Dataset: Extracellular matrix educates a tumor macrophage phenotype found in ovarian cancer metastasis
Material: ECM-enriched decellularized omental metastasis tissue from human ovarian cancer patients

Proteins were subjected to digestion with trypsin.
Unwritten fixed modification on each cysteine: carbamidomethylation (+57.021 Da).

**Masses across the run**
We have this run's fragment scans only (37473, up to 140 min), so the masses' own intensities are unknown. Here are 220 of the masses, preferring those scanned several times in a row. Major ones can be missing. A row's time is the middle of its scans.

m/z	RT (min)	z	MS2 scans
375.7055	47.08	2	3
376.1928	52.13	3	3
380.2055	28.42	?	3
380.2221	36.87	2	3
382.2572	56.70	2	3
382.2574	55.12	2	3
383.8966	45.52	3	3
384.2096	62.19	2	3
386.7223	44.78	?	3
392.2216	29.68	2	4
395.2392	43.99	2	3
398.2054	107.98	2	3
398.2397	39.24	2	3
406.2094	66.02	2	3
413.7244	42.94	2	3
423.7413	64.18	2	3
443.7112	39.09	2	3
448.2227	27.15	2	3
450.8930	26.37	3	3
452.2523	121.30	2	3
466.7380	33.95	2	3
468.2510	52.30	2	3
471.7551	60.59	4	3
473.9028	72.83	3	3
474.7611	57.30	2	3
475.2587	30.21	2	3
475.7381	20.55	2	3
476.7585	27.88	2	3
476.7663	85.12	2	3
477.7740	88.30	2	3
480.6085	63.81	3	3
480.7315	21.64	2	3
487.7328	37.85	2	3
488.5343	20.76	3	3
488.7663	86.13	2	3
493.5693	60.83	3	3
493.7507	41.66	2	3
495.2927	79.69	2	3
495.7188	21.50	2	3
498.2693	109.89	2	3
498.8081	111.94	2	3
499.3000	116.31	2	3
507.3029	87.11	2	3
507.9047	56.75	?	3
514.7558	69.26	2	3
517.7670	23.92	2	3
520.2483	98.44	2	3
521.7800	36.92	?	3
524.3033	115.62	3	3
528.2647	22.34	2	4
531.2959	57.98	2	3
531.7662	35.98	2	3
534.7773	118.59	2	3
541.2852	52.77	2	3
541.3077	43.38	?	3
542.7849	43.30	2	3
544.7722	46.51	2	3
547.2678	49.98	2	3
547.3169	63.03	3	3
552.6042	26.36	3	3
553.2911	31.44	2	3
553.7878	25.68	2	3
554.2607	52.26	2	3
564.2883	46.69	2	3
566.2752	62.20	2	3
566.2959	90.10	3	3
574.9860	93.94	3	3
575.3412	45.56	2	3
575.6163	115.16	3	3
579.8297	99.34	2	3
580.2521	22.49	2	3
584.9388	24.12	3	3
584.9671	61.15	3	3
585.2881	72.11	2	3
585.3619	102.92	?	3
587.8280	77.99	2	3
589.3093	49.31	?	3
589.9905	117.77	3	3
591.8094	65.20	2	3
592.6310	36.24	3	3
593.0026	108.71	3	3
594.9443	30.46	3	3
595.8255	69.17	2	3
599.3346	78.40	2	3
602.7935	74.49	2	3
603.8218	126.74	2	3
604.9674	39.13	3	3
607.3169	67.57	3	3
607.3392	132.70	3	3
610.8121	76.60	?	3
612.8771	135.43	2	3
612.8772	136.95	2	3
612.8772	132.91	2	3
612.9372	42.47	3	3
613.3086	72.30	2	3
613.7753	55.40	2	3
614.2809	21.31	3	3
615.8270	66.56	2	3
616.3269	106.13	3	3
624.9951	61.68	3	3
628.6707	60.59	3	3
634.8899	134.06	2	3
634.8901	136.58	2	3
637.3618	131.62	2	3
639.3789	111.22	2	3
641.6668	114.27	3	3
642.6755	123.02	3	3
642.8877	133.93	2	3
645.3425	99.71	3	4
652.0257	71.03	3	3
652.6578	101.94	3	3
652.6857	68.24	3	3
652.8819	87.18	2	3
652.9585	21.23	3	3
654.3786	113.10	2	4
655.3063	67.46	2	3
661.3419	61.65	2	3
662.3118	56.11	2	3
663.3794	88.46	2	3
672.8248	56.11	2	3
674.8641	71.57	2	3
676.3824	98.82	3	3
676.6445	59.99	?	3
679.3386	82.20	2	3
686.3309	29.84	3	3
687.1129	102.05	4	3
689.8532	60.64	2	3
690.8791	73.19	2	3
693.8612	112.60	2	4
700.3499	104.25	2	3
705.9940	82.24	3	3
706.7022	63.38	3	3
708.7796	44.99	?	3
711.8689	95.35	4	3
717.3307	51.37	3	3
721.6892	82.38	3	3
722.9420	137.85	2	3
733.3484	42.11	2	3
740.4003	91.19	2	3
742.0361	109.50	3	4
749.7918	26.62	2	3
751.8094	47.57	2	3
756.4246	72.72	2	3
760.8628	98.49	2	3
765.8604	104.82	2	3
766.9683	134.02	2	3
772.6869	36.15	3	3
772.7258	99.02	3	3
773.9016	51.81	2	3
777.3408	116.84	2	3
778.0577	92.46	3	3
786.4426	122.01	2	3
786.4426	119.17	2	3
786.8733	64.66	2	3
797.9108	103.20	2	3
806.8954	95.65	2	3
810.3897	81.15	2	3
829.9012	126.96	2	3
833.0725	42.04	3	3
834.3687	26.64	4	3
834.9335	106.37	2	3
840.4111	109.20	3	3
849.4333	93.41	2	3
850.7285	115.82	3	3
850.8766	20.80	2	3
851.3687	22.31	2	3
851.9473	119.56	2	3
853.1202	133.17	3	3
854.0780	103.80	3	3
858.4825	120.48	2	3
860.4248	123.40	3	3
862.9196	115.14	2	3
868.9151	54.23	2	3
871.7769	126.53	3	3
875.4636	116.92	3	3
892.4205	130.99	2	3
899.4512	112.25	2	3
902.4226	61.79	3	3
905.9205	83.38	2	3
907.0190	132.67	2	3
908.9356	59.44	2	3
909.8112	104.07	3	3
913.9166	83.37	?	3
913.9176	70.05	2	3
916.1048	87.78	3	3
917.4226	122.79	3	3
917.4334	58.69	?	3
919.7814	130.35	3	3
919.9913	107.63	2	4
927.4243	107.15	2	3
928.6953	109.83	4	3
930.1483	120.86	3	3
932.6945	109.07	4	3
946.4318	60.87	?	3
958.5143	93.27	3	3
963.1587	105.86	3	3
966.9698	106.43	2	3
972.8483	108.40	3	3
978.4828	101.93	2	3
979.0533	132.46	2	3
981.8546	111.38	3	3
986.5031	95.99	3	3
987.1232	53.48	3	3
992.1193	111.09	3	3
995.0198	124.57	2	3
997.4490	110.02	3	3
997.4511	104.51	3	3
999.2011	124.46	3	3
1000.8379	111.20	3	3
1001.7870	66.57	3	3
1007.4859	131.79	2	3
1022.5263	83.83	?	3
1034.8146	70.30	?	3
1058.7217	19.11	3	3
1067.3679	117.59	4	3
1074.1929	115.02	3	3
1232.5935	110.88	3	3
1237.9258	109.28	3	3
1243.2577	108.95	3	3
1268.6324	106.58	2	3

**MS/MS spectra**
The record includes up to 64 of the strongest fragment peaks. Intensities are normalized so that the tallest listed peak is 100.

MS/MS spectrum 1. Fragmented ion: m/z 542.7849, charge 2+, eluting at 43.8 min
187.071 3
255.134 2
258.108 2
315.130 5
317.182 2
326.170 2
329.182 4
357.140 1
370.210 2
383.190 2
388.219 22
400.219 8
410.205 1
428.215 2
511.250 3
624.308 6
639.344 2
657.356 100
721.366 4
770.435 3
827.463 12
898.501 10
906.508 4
Putative peptide: GEAGIP[Oxidation]GVP[Oxidation]GAK
Estimated confidence: 40%
Also possible: anything else, 60%
Source protein: Collagen alpha-1(III) chain (COL3A1, P02461), if the peptide is right
Fragment annotation:
  657.356 y7
  388.219 y4
  827.463 y9
  898.501 y10
  400.219 a5
  315.130 b4
  329.182 y7 2+
  770.435 y8
  511.250 internal-P[Oxidation]GVP[Oxidation]GA
  187.071 b2
  428.215 b5
  383.190 internal-P[Oxidation]GVP[Oxidation]
  258.108 b3
  370.210 y4-H2O
  410.205 b5-H2O

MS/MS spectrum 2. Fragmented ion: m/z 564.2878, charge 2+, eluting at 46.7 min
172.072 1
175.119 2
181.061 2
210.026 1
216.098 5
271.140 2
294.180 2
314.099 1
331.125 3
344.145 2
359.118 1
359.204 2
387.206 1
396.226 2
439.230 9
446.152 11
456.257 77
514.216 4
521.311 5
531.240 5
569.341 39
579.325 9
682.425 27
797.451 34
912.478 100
Putative peptide: SQDDIIPPSR
Estimated confidence: 99%
Source protein: Collagen alpha-1(XIV) chain (COL14A1, Q05707)
Fragment annotation:
  912.478 y8
  456.257 y4
  569.341 y5
  797.451 y7
  682.425 y6
  446.152 b4
  439.230 y4-NH3
  216.098 b2
  331.125 b3
  359.204 y3
  344.145 internal-DDI
  175.119 y1
  359.118 internal-QDD
  314.099 b3-NH3

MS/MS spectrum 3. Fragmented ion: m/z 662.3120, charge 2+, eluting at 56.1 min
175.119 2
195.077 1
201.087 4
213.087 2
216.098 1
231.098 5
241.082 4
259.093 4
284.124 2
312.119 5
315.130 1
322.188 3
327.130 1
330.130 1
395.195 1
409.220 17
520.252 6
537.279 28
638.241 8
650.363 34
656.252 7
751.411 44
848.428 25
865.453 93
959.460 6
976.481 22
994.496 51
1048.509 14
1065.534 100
Putative peptide: EEAENTLQSFR
Estimated confidence: 99%
Source protein: Vimentin (VIM, P08670)
Fragment annotation:
  1065.534 y9
  865.453 y7
  994.496 y8
  751.411 y6
  650.363 y5
  537.279 y4
  848.428 y7-NH3
  976.481 y8-H2O
  409.220 y3
  1048.509 y9-NH3
  656.252 b6-H2O
  520.252 y4-NH3
  312.119 b3-H2O
  231.098 a2
  241.082 b2-H2O
  259.093 b2
  201.087 internal-EA
  322.188 y2
  175.119 y1
  330.130 b3
  216.098 internal-NT
  315.130 internal-AEN

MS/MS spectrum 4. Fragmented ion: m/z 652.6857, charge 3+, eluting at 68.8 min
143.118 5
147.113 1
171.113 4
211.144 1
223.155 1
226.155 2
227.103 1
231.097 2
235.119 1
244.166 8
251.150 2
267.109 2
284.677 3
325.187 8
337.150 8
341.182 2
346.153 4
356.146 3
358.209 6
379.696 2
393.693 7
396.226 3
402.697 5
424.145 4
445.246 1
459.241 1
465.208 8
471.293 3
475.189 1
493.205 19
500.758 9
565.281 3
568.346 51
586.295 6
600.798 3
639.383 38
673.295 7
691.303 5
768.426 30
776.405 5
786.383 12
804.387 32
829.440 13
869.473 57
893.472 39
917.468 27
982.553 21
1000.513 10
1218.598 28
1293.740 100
Putative peptide: VAPEEHPTLLTEAPLNPK
Estimated confidence: 99%
Source protein: Actin, aortic smooth muscle (ACTA2, P62736) (or a close relative)
Fragment annotation:
  1293.740 y12
  869.473 y8
  568.346 y5
  893.472 y16 2+
  639.383 y6
  768.426 y7
  982.553 y9
  493.205 internal-PEEH
  325.187 internal-PLN
  244.166 y2
  465.208 internal-EHPT
  358.209 y3
  143.118 a2
  691.303 internal-PEEHPT
  171.113 b2
  284.677 y5 2+
  356.146 internal-PEE
  471.293 y4
  396.226 internal-APLN
  341.182 y3-NH3
  267.109 internal-EH
  231.097 internal-TE
  226.155 y2-H2O
  147.113 y1
  227.103 internal-PE
  235.119 internal-HP
  211.144 internal-PL

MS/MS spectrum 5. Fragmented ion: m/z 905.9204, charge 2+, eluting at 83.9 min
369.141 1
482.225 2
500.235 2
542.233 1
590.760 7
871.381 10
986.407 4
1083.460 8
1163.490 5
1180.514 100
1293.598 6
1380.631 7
Putative peptide: ISETSLPPDMYECLR
Estimated confidence: 90%
Source protein: Lumican (LUM, P51884)
Fragment annotation:
  1180.514 y9
  871.381 y6
  1083.460 y8
  590.760 y9 2+
  1380.631 y11
  1293.598 y10
  1163.490 y9-NH3
  986.407 y7
  500.235 b5-H2O
  542.233 y8 2+

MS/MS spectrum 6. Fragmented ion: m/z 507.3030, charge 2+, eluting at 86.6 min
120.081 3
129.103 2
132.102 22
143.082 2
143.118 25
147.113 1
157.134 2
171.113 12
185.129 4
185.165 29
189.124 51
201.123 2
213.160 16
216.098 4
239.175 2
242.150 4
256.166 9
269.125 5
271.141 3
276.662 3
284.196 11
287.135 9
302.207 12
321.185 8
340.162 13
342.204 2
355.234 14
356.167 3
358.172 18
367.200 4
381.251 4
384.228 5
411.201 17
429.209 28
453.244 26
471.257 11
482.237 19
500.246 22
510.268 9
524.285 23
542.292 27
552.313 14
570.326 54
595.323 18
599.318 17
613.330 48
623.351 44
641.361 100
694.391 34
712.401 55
Putative peptide: LVAASQAALGL
Estimated confidence: 99%
Source protein: Albumin (ALB, P02768)
Fragment annotation:
  641.361 b7
  712.401 b8
  570.326 b6
  189.124 y2
  623.351 b7-H2O
  694.391 b8-H2O
  185.165 a2
  132.102 y1
  358.172 internal-AASQ
  213.160 b2
  552.313 b6-H2O
  355.234 b4
  171.113 y2-H2O
  302.207 y3
  284.196 b3
  287.135 internal-ASQ
  256.166 internal-AAL
  269.125 internal-ASQ-H2O
  216.098 internal-SQ
  185.129 internal-AL
  242.150 internal-VAA
  271.141 internal-QAA
  157.134 internal-AL-CO
  143.082 internal-AA

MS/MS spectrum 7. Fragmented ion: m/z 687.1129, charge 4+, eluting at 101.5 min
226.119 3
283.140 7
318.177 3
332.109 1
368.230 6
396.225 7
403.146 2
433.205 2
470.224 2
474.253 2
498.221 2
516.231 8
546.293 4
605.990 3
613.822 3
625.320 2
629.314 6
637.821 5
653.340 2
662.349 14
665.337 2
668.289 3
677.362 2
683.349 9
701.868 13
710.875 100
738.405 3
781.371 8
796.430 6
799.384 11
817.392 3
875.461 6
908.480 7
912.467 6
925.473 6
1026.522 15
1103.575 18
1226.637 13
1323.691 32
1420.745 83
Putative peptide: IADTN[Deamidated]ITSIPQGLPPSLTELHLDGNK
Estimated confidence: 95%
Source protein: Decorin (DCN, P07585)
Fragment annotation:
  710.875 y13 2+
  1420.745 y13
  1323.691 y12
  1026.522 y9
  662.349 y12 2+
  1226.637 y11
  701.868 y13-H2O 2+
  799.384 b8-H2O
  683.349 y6
  516.231 b5
  908.480 y17 2+
  283.140 internal-PQG
  396.225 internal-IPQG
  912.467 b9-H2O
  796.430 y7
  925.473 y8
  629.314 b6
  546.293 y5
  226.119 internal-PQ
  605.990 y17 3+
  817.392 b8
  613.822 y11 2+
  318.177 y3
  474.253 y13 3+
  653.340 y12-H2O 2+
  665.337 y6-H2O
  433.205 y4
  403.146 internal-ADTN[Deamidated]
  498.221 b5-H2O
  625.320 internal-PPSLTE
  332.109 internal-DTN[Deamidated]

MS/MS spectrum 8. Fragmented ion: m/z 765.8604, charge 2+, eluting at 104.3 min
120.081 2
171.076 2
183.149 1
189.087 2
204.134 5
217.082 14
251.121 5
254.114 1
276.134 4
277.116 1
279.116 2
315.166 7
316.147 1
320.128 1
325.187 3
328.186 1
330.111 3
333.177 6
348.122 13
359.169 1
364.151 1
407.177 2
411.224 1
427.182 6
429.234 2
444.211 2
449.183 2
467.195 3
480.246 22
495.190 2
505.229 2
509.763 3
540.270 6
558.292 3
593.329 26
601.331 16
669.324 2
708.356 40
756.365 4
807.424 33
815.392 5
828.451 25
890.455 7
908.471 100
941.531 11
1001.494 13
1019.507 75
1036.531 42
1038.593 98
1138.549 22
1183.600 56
Putative peptide: TDMFQTVDLFEGK
Estimated confidence: 99%
Source protein: Transgelin (TAGLN, Q01995)
Fragment annotation:
  908.471 y8
  1019.507 y9-NH3
  1183.600 y10
  1036.531 y9
  708.356 y6
  807.424 y7
  593.329 y5
  480.246 y4
  217.082 b2
  348.122 b3
  890.455 y8-H2O
  315.166 y3-H2O
  333.177 y3
  204.134 y2
  251.121 internal-MF-CO
  276.134 internal-FQ
  509.763 y9-H2O 2+
  467.195 a4
  330.111 b3-H2O
  189.087 a2
  444.211 internal-QTVD
  120.081 immonium F
  429.234 internal-TVDL
  495.190 b4
  505.229 internal-DLFE
  279.116 internal-MF
  407.177 internal-MFQ
  320.128 a3
  316.147 y3-NH3
  328.186 internal-VDL
  277.116 internal-FE

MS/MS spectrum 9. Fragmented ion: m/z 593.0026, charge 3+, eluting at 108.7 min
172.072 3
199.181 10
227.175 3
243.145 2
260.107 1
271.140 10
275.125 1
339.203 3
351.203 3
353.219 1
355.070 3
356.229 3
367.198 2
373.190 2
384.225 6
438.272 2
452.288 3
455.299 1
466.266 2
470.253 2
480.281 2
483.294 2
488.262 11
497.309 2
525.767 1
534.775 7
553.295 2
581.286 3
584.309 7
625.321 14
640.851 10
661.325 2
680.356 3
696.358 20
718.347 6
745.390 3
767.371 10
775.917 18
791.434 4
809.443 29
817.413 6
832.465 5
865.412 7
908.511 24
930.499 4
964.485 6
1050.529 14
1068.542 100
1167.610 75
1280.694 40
Putative peptide: LLGNVLVCVLAHHFGK
Estimated confidence: 99%
Source protein: Hemoglobin subunit beta (HBB, P68871) (or a close relative)
Fragment annotation:
  1068.542 y9
  1167.610 y10
  1280.694 y11
  809.443 y7
  908.511 y8
  696.358 y6
  775.917 y14 2+
  625.321 y5
  488.262 y4
  640.851 y11 2+
  199.181 a2
  271.140 internal-GNV
  584.309 y10 2+
  534.775 y9 2+
  384.225 internal-LGNV
  832.465 y15 2+
  351.203 y3
  172.072 internal-GN
  227.175 b2
  373.190 internal-LVC
  470.253 y4-H2O
  497.309 b5
  480.281 b5-NH3
  260.107 internal-VC
  275.125 internal-HH

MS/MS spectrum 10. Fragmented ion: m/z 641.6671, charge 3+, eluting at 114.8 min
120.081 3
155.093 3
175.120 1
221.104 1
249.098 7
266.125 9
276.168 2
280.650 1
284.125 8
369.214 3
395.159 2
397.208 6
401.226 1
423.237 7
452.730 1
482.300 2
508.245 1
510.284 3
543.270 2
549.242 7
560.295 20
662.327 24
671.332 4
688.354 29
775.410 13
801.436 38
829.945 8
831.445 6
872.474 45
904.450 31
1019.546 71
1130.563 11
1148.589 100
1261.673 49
Putative peptide: HQPADLLEFALQHFTR
Estimated confidence: 99%
Source protein: cAMP-dependent protein kinase type II-beta regulatory subunit (PRKAR2B, P31323)
Fragment annotation:
  1148.589 y9
  1019.546 y8
  1261.673 y10
  872.474 y7
  801.436 y6
  904.450 b8
  688.354 y5
  662.327 b6
  560.295 y4
  775.410 b7
  266.125 b2
  284.125 internal-PAD
  549.242 b5
  249.098 b2-NH3
  423.237 y3
  397.208 internal-PADL
  671.332 y5-NH3
  120.081 immonium F
  543.270 y4-NH3
  276.168 y2
  452.730 b8 2+
  175.120 y1
  401.226 y6 2+
  280.650 y4 2+

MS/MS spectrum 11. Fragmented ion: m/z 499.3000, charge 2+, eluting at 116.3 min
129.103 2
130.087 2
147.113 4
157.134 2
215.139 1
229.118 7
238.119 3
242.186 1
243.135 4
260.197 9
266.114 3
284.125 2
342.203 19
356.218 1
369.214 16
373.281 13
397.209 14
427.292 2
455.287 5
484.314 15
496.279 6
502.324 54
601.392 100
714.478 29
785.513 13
Putative peptide: [Gln->pyro-Glu]-QTALVELLK
Estimated confidence: 99%
Source protein: Albumin (ALB, P02769, Bos taurus), a common contaminant
Fragment annotation:
  601.392 y5
  502.324 y4
  714.478 y6
  342.203 internal-LVE
  369.214 a4
  484.314 y4-H2O
  397.209 b4
  373.281 y3
  785.513 y7
  260.197 y2
  229.118 internal-VE
  496.279 b5
  455.287 internal-LVEL
  243.135 internal-EL
  147.113 y1
  266.114 b3-H2O
  284.125 b3
  129.103 y1-H2O
  130.087 y1-NH3
  242.186 y2-H2O
  215.139 internal-EL-CO
  356.218 internal-ELL

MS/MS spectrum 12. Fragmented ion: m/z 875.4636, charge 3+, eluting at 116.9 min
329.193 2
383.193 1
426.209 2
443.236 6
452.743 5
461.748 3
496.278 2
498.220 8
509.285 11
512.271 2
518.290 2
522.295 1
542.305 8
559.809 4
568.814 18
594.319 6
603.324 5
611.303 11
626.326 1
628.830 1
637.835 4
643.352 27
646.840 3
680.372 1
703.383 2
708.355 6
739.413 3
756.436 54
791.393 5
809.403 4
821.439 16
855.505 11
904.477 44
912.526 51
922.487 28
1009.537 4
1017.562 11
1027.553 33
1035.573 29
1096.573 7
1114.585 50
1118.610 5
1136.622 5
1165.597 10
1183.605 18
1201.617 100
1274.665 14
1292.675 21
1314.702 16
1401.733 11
Putative peptide: IPADVDPLTITSSLSSDGVLTVNGPR
Estimated confidence: 99%
Source protein: Alpha-crystallin B chain (CRYAB, P02511)
Fragment annotation:
  1201.617 y12
  756.436 y7
  912.526 y9
  1114.585 y11
  904.477 b9-H2O
  1027.553 y10
  1035.573 b10
  922.487 b9
  643.352 y6
  1292.675 b13-H2O
  1183.605 y12-H2O
  1314.702 y13
  821.439 b8
  1401.733 y14
  611.303 b6
  855.505 y8
  1017.562 b10-H2O
  542.305 y5
  498.220 internal-PADVD
  1096.573 y11-H2O
  443.236 y4
  708.355 b7
  1136.622 b11
  1118.610 b11-H2O
  1009.537 y10-H2O
  739.413 y7-NH3
  329.193 y3
  496.278 b5
  426.209 y4-NH3
  626.326 y6-NH3
  383.193 internal-PADV

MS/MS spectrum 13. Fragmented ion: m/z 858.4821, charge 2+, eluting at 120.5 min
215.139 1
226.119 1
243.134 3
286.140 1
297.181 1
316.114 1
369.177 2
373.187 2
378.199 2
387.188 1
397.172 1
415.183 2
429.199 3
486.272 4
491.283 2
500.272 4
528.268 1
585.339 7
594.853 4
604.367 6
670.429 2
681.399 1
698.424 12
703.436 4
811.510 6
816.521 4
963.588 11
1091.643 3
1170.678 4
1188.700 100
Putative peptide: IEEGVPQFLVLISSGK
Estimated confidence: 99%
Source protein: Collagen alpha-3(VI) chain (COL6A3, P12111)
Fragment annotation:
  1188.700 y11
  698.424 internal-PQFLVL
  963.588 y9
  585.339 internal-PQFLV
  604.367 y6
  816.521 y8
  486.272 internal-PQFL
  703.436 y7
  500.272 a5
  594.853 y11 2+
  1091.643 y10
  243.134 b2
  429.199 b4
  373.187 internal-PQF
  415.183 internal-EEGV
  491.283 y5
  378.199 y4
  316.114 internal-EEG
  215.139 a2
  286.140 internal-EGV
  226.119 internal-PQ
  528.268 b5

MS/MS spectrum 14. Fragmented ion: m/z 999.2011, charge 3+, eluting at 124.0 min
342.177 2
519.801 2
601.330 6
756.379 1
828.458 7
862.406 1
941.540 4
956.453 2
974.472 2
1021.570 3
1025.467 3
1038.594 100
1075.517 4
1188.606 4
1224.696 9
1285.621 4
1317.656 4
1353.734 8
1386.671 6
Putative peptide: LNNLTFLYLDHNALESVPLNLPESLR
Estimated confidence: 90%
Source protein: Mimecan (OGN, P20774)
Fragment annotation:
  1038.594 y9
  1224.696 y11
  1353.734 y12
  828.458 y7
  601.330 y5
  941.540 y8
  1021.570 y9-NH3
  519.801 y9 2+
  342.177 b3
  756.379 b13-H2O 2+

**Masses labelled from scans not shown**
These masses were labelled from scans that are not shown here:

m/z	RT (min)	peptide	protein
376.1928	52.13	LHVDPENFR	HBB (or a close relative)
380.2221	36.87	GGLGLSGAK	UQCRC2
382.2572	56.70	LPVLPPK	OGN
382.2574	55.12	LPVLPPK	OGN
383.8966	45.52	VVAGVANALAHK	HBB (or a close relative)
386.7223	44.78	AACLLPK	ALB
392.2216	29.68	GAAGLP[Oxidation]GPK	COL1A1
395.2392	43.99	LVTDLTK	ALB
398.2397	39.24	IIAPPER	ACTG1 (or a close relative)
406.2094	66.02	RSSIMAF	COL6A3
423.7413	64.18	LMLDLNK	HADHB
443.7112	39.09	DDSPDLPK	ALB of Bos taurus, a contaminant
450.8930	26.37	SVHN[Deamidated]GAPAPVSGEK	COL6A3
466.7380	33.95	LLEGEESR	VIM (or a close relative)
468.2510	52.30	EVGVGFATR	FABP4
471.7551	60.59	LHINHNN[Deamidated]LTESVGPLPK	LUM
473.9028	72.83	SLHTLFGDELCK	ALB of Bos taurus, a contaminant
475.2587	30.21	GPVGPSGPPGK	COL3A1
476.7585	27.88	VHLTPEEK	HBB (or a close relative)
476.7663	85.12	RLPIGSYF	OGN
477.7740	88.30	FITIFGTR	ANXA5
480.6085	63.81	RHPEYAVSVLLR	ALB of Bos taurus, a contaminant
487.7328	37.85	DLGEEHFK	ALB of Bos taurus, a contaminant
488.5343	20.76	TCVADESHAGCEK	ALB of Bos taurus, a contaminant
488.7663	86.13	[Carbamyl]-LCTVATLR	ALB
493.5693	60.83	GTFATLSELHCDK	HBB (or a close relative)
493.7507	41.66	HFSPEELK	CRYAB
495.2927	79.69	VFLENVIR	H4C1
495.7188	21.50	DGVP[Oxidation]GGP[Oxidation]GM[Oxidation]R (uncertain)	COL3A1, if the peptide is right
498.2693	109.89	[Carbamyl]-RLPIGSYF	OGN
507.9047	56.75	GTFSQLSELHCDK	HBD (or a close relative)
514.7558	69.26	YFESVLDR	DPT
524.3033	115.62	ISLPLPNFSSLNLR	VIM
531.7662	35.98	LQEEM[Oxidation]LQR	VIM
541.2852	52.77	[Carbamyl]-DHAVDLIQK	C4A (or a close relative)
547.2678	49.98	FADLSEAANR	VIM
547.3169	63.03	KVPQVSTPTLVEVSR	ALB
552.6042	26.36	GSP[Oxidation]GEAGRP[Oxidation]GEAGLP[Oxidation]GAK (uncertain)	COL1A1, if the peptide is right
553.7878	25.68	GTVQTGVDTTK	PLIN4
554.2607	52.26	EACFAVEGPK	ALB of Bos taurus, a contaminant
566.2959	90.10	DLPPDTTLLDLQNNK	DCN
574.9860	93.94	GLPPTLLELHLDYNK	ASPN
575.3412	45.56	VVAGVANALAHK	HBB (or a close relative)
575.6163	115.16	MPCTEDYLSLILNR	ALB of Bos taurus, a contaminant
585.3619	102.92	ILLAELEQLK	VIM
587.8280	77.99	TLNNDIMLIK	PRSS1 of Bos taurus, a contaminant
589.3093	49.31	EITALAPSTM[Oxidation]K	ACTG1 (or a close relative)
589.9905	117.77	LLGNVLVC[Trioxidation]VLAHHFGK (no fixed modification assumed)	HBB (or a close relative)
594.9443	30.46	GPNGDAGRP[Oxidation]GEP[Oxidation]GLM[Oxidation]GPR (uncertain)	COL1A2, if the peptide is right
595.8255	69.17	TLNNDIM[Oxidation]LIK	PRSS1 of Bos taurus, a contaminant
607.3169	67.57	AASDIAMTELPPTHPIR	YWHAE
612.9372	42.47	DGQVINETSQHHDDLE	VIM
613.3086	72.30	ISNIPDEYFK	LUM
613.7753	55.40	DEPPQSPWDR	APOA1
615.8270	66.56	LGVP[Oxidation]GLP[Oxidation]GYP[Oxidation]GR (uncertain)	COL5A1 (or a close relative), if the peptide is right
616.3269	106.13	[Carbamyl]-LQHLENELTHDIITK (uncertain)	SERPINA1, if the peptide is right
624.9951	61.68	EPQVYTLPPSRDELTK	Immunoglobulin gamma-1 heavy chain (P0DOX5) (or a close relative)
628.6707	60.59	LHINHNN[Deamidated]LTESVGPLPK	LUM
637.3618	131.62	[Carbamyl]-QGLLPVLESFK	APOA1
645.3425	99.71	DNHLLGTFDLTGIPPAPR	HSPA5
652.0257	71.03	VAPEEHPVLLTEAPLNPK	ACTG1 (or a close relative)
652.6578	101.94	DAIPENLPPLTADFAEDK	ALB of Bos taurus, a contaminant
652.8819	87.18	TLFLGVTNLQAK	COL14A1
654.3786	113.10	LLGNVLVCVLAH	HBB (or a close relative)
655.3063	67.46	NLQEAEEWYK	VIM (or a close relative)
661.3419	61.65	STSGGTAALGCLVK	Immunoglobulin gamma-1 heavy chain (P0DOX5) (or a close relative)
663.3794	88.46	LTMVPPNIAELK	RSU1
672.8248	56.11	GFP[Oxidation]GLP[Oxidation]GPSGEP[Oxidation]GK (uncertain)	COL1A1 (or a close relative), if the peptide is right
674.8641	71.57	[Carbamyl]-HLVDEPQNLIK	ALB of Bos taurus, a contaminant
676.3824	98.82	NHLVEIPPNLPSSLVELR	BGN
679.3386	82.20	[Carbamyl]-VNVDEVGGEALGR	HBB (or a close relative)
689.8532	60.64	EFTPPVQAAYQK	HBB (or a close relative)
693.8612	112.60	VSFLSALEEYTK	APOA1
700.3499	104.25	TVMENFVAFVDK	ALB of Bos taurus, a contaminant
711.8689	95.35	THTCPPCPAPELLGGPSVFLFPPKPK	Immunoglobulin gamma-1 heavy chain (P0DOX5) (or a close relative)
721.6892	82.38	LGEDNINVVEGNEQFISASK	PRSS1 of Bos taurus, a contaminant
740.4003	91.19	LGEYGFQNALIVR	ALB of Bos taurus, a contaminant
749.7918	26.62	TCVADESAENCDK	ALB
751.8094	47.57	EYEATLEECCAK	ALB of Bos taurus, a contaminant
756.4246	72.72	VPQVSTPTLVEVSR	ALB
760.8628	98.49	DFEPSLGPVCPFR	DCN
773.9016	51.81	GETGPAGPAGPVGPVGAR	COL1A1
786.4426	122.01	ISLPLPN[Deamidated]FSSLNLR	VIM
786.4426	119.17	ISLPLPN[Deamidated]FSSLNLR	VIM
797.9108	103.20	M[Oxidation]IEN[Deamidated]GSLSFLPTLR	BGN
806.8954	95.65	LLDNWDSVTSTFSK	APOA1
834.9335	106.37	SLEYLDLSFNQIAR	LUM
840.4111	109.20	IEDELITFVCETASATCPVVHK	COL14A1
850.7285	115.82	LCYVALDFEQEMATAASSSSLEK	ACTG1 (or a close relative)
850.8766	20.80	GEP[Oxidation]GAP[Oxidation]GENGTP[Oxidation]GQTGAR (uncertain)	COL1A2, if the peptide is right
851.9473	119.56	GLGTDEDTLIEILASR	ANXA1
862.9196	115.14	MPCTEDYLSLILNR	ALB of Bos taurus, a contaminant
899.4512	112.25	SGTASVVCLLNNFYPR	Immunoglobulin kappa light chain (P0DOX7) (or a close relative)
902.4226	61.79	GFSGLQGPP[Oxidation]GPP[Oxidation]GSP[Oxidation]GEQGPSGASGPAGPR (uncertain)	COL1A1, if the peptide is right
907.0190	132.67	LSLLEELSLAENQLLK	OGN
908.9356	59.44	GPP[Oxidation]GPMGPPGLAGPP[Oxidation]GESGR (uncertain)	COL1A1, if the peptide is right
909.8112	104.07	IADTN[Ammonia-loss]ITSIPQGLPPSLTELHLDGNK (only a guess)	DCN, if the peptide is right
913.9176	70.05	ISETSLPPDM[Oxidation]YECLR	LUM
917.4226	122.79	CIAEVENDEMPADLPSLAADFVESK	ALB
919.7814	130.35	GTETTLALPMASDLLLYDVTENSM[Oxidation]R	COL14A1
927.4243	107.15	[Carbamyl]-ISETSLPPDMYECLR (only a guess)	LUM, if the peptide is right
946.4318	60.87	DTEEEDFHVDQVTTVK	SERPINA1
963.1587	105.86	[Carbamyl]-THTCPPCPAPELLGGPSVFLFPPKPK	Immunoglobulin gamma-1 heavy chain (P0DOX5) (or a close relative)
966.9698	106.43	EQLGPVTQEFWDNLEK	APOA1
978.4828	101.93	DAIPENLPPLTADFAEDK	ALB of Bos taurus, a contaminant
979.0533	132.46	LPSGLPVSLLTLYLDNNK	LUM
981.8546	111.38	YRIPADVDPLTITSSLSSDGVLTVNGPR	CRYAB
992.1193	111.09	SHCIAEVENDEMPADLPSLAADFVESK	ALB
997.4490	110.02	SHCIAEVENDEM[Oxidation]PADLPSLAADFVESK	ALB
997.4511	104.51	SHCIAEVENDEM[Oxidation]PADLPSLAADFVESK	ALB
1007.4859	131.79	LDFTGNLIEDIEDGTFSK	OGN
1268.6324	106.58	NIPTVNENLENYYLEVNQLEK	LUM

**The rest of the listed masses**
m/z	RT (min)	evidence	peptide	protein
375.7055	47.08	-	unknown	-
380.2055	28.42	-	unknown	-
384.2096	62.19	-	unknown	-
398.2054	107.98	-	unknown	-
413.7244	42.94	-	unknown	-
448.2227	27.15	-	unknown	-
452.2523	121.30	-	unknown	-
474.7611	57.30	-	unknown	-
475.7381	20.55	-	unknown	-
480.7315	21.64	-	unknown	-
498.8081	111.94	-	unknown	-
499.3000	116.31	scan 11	[Gln->pyro-Glu]-QTALVELLK	ALB of Bos taurus, a contaminant
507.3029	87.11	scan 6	LVAASQAALGL	ALB
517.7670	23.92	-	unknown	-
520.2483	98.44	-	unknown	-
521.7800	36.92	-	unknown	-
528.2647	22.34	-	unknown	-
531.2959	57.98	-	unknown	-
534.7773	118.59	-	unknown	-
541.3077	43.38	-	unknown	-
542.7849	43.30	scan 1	GEAGIP[Oxidation]GVP[Oxidation]GAK (only a guess)	COL3A1, if the peptide is right
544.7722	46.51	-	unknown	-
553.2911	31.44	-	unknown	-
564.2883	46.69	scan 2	SQDDIIPPSR	COL14A1
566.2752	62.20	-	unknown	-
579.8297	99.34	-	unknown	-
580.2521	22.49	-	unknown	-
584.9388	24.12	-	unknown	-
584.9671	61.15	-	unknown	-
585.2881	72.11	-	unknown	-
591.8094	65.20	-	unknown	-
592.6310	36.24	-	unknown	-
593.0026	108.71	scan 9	LLGNVLVCVLAHHFGK	HBB (or a close relative)
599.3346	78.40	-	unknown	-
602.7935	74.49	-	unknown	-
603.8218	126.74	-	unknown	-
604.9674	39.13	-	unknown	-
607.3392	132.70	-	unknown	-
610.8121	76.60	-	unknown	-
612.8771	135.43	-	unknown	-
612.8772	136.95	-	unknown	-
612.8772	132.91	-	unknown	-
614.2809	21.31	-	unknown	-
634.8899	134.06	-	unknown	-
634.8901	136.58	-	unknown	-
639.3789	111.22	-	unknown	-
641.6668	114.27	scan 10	HQPADLLEFALQHFTR	PRKAR2B
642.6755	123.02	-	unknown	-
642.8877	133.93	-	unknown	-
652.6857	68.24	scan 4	VAPEEHPTLLTEAPLNPK	ACTA2 (or a close relative)
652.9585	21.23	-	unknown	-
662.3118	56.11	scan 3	EEAENTLQSFR	VIM
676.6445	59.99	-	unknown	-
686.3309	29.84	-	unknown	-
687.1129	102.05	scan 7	IADTN[Deamidated]ITSIPQGLPPSLTELHLDGNK	DCN
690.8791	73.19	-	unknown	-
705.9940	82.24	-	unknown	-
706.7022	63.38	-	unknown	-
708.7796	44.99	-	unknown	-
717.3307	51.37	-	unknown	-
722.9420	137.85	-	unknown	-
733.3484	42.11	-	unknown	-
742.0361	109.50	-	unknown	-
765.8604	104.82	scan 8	TDMFQTVDLFEGK	TAGLN
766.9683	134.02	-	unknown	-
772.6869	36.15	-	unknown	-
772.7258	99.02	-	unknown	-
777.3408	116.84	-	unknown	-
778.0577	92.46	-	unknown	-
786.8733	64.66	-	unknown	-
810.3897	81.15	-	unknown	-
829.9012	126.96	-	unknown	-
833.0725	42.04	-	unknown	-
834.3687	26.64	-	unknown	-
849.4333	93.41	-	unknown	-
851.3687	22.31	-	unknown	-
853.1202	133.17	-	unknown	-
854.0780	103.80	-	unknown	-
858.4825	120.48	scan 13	IEEGVPQFLVLISSGK	COL6A3
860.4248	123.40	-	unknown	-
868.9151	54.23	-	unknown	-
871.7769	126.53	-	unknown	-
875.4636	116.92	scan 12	IPADVDPLTITSSLSSDGVLTVNGPR	CRYAB
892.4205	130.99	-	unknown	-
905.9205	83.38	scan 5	ISETSLPPDMYECLR	LUM
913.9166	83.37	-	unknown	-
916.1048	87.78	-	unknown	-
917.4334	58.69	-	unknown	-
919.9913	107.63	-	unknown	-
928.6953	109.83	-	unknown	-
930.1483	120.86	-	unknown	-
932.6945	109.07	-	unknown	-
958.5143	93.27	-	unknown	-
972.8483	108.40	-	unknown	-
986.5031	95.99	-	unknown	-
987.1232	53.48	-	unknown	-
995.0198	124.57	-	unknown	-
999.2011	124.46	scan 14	LNNLTFLYLDHNALESVPLNLPESLR	OGN
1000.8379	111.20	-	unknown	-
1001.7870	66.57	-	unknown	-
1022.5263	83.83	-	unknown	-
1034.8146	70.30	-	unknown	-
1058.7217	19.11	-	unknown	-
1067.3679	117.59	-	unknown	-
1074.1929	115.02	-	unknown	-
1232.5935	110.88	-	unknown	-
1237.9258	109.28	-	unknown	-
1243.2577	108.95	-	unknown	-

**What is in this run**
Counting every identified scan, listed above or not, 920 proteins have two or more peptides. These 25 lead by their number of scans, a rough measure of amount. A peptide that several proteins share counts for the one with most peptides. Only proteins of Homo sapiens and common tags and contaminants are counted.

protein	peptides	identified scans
Albumin (ALB, P02769, Bos taurus), a common contaminant	65	326
Hemoglobin subunit beta (HBB, P68871)	31	289
Vimentin (VIM, P08670)	55	245
Collagen alpha-3(VI) chain (COL6A3, P12111)	123	242
Albumin (ALB, P02768)	67	235
Hemoglobin subunit alpha (HBA1, P69905)	57	226
Collagen alpha-1(XIV) chain (COL14A1, Q05707)	77	165
Basement membrane-specific heparan sulfate proteoglycan core protein (HSPG2, P98160)	106	140
Collagen alpha-1(I) chain (COL1A1, P02452)	34	134
Lumican (LUM, P51884)	32	113
Actin, cytoplasmic 2 (ACTG1, P63261)	40	108
Spectrin alpha chain, non-erythrocytic 1 (SPTAN1, Q13813)	87	103
Collagen alpha-2(I) chain (COL1A2, P08123)	41	103
Plectin (PLEC, Q15149)	93	102
Spectrin beta chain, non-erythrocytic 1 (SPTBN1, Q01082)	76	98
Mimecan (OGN, P20774)	34	96
Myosin-11 (MYH11, P35749)	59	91
Filamin-A (FLNA, P21333)	74	89
ATP synthase F(1) complex subunit beta, mitochondrial (ATP5F1B, P06576)	30	79
Decorin (DCN, P07585)	27	79
Myosin-9 (MYH9, P35579)	59	76
Perilipin-1 (PLIN1, O60240)	40	75
Prolargin (PRELP, P51888)	26	75
Fibronectin (FN1, P02751)	58	72
Alpha-1-antitrypsin (SERPINA1, P01009)	34	68